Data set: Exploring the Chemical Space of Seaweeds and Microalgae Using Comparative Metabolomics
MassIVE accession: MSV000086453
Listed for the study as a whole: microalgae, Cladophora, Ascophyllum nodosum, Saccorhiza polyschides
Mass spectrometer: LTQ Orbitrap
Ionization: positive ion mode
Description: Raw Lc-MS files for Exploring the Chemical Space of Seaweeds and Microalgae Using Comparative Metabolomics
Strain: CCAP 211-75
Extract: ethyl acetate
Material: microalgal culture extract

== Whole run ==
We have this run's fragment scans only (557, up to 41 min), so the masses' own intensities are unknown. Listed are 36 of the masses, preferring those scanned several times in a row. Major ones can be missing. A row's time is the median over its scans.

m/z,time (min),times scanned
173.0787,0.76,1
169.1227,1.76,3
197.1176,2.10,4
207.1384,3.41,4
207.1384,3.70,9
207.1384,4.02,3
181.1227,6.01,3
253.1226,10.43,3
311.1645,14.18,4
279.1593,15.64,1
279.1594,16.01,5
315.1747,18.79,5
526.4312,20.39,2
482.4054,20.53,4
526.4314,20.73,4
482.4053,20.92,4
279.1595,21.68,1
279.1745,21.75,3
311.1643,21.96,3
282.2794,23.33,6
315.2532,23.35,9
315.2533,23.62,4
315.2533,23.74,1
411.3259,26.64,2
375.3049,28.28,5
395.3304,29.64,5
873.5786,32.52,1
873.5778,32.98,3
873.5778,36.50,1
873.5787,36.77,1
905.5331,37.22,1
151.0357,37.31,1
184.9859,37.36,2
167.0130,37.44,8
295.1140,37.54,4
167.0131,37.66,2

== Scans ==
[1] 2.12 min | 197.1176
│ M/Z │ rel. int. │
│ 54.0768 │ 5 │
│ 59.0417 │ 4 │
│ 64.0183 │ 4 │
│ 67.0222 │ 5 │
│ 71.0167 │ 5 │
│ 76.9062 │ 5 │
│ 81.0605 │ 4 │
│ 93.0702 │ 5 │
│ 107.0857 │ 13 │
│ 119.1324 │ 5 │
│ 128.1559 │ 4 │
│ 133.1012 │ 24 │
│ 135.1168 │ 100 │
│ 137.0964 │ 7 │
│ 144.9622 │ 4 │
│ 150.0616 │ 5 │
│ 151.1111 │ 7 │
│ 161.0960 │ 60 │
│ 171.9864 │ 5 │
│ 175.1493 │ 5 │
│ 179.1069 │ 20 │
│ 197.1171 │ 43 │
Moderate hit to Loliolide, CC1(C)CC(O)CC2(C)OC(=O)C=C12; C11H16O3 as [M+H]+. The formula is firmer than the structure. Belongs to Organoheterocyclic compounds > Benzofurans.
Peak assignments:
- 197.1171 C11H17O3+ precursor
- 179.1069 C11H15O2+
- 161.0960 C11H13O+
- 151.1111 C10H15O+
- 137.0964 C9H13O+
- 135.1168 C10H15+
- 133.1012 C10H13+
- 107.0857 C8H11+
- 93.0702 C7H9+

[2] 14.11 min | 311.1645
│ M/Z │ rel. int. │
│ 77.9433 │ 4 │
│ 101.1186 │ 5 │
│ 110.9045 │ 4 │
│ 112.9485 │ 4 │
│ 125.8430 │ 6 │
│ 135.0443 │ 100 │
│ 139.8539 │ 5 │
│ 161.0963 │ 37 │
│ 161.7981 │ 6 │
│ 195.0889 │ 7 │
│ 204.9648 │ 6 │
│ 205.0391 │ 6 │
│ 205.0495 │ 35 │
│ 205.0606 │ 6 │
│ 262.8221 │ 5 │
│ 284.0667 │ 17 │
[M+H]+ of C20H22O3, probably Avobenzone, COc1ccc(C(=O)CC(=O)c2ccc(C(C)(C)C)cc2)cc1. Likely class: Linear 1,3-diarylpropanoids.
Peak assignments:
- 161.0963 C11H13O+
- 135.0443 C8H7O2+ methylenedioxybenzyl or methoxybenzoyl
Chance of each structure for C20H22O3 [M+H]+:
- Avobenzone, COc1ccc(C(=O)CC(=O)c2ccc(C(C)(C)C)cc2)cc1: 0.89
- not listed: 0.11

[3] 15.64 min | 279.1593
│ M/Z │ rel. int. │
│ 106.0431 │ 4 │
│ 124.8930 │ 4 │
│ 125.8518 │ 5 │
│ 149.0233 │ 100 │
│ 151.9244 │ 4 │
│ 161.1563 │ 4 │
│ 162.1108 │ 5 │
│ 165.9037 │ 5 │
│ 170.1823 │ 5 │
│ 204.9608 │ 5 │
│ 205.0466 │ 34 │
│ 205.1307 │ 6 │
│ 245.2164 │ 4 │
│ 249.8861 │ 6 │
Ion C16H23O4+, likely [M+H]+ of C16H22O4; structure open. Likely class: Benzene and substituted derivatives.
Peak assignments:
- 149.0233 C8H5O3+
Chance of each structure for C16H22O4 [M+H]+:
- Octyl hydrogen phthalate, CCCCCCCCOC(=O)c1ccccc1C(=O)O: 0.04
- Diisobutyl phthalate, CC(C)COC(=O)c1ccccc1C(=O)OCC(C)C: 0.03
- Dibutyl phthalate, CCCCOC(=O)c1ccccc1C(=O)OCCCC: 0.03
- not listed: 0.90

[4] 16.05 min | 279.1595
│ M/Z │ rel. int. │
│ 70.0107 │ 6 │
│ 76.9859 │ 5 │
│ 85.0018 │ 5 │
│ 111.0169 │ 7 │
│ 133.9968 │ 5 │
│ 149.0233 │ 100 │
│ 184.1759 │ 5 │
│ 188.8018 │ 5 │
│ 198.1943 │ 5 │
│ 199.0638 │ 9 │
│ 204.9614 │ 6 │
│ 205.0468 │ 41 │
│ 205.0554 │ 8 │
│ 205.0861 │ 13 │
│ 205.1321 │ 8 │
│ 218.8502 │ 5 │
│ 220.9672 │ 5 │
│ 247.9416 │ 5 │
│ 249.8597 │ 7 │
Tentatively Dibutyl phthalate, CCCCOC(=O)c1ccccc1C(=O)OCCCC or a related isomer (C16H22O4, [M+H]+). Likely class: Benzene and substituted derivatives.
Peak assignments:
- 205.0861 C12H13O3+
- 149.0233 C8H5O3+
Chance of each structure for C16H22O4 [M+H]+:
- Dibutyl phthalate, CCCCOC(=O)c1ccccc1C(=O)OCCCC: 0.39
- Butyl isobutyl phthalate, CCCCOC(=O)c1ccccc1C(=O)OCC(C)C: 0.07
- Diisobutyl phthalate, CC(C)COC(=O)c1ccccc1C(=O)OCC(C)C: 0.04
- not listed: 0.50

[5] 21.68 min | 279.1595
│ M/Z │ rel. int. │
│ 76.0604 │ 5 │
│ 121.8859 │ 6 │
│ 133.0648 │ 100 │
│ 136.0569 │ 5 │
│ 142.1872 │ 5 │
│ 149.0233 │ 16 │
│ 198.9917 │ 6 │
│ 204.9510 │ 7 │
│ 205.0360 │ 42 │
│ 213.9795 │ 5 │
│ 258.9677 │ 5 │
Ion C16H23O4+, likely [M+H]+ of C16H22O4; structure open.
Peak assignments:
- 149.0233 C8H5O3+
- 133.0648 C9H9O+

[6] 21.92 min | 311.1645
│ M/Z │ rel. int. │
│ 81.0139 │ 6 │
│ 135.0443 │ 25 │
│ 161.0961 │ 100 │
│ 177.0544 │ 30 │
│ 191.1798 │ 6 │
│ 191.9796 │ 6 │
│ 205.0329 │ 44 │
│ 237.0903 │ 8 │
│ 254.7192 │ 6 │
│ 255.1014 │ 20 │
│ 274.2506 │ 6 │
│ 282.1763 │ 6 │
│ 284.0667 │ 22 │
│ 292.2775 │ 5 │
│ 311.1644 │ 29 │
Ion C20H23O3+, likely [M+H]+ of C20H22O3; structure open. Likely class: Linear 1,3-diarylpropanoids.
Peak assignments:
- 311.1644 C20H23O3+ precursor
- 255.1014 C16H15O3+
- 237.0903 C16H13O2+
- 177.0544 C10H9O3+
- 161.0961 C11H13O+
- 135.0443 C8H7O2+
Chance of each structure for C20H22O3 [M+H]+:
- Avobenzone, COc1ccc(C(=O)CC(=O)c2ccc(C(C)(C)C)cc2)cc1: 0.20
- not listed: 0.80

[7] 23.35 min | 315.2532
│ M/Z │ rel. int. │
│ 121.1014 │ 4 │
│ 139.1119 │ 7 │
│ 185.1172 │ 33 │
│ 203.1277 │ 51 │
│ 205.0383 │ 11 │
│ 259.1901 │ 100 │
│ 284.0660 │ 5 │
Level 2: Dibutyl sebacate | C18H34O4 | [M+H]+ | CCCCOC(=O)CCCCCCCCC(=O)OCCCC. Compound class: Lipids and lipid-like molecules > Fatty Acyls.
Peak assignments:
- 259.1901 C14H27O4+
- 203.1277 C10H19O4+
- 185.1172 C10H17O3+
- 139.1119 C9H15O+
- 121.1014 C9H13+

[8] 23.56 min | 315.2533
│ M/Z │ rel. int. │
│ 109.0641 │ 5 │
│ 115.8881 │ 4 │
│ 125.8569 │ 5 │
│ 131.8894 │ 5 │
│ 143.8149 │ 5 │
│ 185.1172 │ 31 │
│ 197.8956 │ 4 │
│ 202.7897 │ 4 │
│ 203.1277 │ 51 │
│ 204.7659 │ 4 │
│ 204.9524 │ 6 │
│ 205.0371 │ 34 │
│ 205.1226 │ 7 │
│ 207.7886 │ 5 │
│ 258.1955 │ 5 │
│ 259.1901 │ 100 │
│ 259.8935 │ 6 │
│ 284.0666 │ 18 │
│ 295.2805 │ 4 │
Tentatively Dibutyl sebacate, CCCCOC(=O)CCCCCCCCC(=O)OCCCC or a related isomer (C18H34O4, [M+H]+). Likely class: Fatty Acyls. A better scan would help confirm this.
Peak assignments:
- 259.1901 C14H27O4+
- 203.1277 C10H19O4+
- 185.1172 C10H17O3+
- 109.0641 C7H9O+
Chance of each structure for C18H34O4 [M+H]+:
- Dibutyl sebacate, CCCCOC(=O)CCCCCCCCC(=O)OCCCC: 0.35
- 10-octoxy-10-oxodecanoic acid, CCCCCCCCOC(=O)CCCCCCCCC(=O)O: 0.03
- not listed: 0.62

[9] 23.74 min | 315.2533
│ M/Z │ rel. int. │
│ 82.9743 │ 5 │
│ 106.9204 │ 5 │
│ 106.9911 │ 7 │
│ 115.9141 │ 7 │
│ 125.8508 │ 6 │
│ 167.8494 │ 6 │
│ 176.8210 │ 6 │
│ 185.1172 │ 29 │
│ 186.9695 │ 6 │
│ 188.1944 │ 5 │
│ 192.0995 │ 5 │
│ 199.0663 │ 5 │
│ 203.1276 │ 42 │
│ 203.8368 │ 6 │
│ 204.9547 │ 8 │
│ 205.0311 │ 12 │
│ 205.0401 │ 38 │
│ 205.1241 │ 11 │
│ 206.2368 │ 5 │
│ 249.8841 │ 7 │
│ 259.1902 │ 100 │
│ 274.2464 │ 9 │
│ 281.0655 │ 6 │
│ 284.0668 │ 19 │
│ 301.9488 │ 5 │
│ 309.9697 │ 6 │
Tentatively Dibutyl sebacate, CCCCOC(=O)CCCCCCCCC(=O)OCCCC (C18H34O4, [M+H]+). Likely class: Fatty Acyls.
Peak assignments:
- 259.1902 C14H27O4+
- 203.1276 C10H19O4+
- 185.1172 C10H17O3+
Chance of each structure for C18H34O4 [M+H]+:
- Dibutyl sebacate, CCCCOC(=O)CCCCCCCCC(=O)OCCCC: 0.58
- not listed: 0.42

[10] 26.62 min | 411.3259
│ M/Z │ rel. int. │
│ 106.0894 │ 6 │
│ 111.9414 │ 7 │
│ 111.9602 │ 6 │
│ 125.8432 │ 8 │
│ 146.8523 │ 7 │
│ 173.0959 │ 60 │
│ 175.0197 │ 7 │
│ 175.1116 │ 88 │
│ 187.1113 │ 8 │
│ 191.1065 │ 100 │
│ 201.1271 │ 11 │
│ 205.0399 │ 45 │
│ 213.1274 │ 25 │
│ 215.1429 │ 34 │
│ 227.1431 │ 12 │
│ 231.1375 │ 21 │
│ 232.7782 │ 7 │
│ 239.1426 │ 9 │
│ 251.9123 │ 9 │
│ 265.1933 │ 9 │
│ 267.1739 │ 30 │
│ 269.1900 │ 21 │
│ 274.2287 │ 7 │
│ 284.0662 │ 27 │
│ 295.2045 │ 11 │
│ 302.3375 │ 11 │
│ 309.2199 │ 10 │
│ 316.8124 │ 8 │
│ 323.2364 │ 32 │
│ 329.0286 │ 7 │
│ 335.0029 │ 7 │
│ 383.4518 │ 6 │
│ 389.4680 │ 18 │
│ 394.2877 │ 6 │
Ion C28H43O2+, likely [M+H]+ of C28H42O2; structure open.
Peak assignments:
- 323.2364 C23H31O+
- 269.1900 C19H25O+
- 267.1739 C19H23O+
- 239.1426 C17H19O+
- 231.1375 C15H19O2+
- 227.1431 C16H19O+
- 215.1429 C15H19O+
- 213.1274 C15H17O+
- 201.1271 C14H17O+
- 191.1065 C12H15O2+
- 187.1113 C13H15O+
- 175.1116 C12H15O+
- 173.0959 C12H13O+
Chance of each structure:
- CC(C)C(C)C=CC(C)C1CCC2C3=C(CCC21C)C1(C)CCC(O)CC1=CC3=O as [M+H]+: 0.38
- Ergosterol peroxide, CC(C)C(C)C=CC(C)C1CCC2C1(C)CCC1C23C=CC2(CC(O)CCC12C)OO3 as [M+H-H2O]+: 0.04
- not listed: 0.58

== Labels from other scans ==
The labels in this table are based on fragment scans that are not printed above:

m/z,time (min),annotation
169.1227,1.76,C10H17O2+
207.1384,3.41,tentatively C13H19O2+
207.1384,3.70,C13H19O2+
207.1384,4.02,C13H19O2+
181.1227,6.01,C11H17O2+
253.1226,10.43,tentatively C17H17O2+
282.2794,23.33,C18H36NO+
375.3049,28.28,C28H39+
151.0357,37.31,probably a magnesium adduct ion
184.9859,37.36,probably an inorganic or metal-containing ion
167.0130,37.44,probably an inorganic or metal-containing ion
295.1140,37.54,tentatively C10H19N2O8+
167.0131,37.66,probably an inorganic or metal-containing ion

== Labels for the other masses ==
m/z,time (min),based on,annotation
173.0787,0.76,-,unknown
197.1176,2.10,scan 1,"tentatively Loliolide or an isomer, C11H16O3 [M+H]+"
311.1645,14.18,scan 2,"likely Avobenzone, C20H22O3 [M+H]+"
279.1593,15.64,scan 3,probably C16H22O4 [M+H]+
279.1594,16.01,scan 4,"tentatively Dibutyl phthalate or an isomer, C16H22O4 [M+H]+, usually a lab contaminant"
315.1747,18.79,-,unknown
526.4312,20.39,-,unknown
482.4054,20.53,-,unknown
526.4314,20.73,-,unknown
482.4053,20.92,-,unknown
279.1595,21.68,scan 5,probably C16H22O4 [M+H]+
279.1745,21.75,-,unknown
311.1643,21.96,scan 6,probably C20H22O3 [M+H]+
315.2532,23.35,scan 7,"putatively Dibutyl sebacate, C18H34O4 [M+H]+, usually a lab contaminant"
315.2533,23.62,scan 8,"tentatively Dibutyl sebacate or an isomer, C18H34O4 [M+H]+, usually a lab contaminant"
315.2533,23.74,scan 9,"tentatively Dibutyl sebacate, C18H34O4 [M+H]+, usually a lab contaminant"
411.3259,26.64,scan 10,probably C28H42O2 [M+H]+
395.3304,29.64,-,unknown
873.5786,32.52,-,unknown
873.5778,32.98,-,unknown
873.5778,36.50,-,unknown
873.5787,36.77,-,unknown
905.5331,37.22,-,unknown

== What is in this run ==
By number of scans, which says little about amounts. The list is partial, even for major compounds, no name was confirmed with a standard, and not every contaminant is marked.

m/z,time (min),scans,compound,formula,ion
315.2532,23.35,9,"putatively Dibutyl sebacate, usually a lab contaminant",C18H34O4,[M+H]+
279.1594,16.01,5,"tentatively Dibutyl phthalate or an isomer, usually a lab contaminant",C16H22O4,[M+H]+
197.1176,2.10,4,tentatively Loliolide or an isomer,C11H16O3,[M+H]+
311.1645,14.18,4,likely Avobenzone,C20H22O3,[M+H]+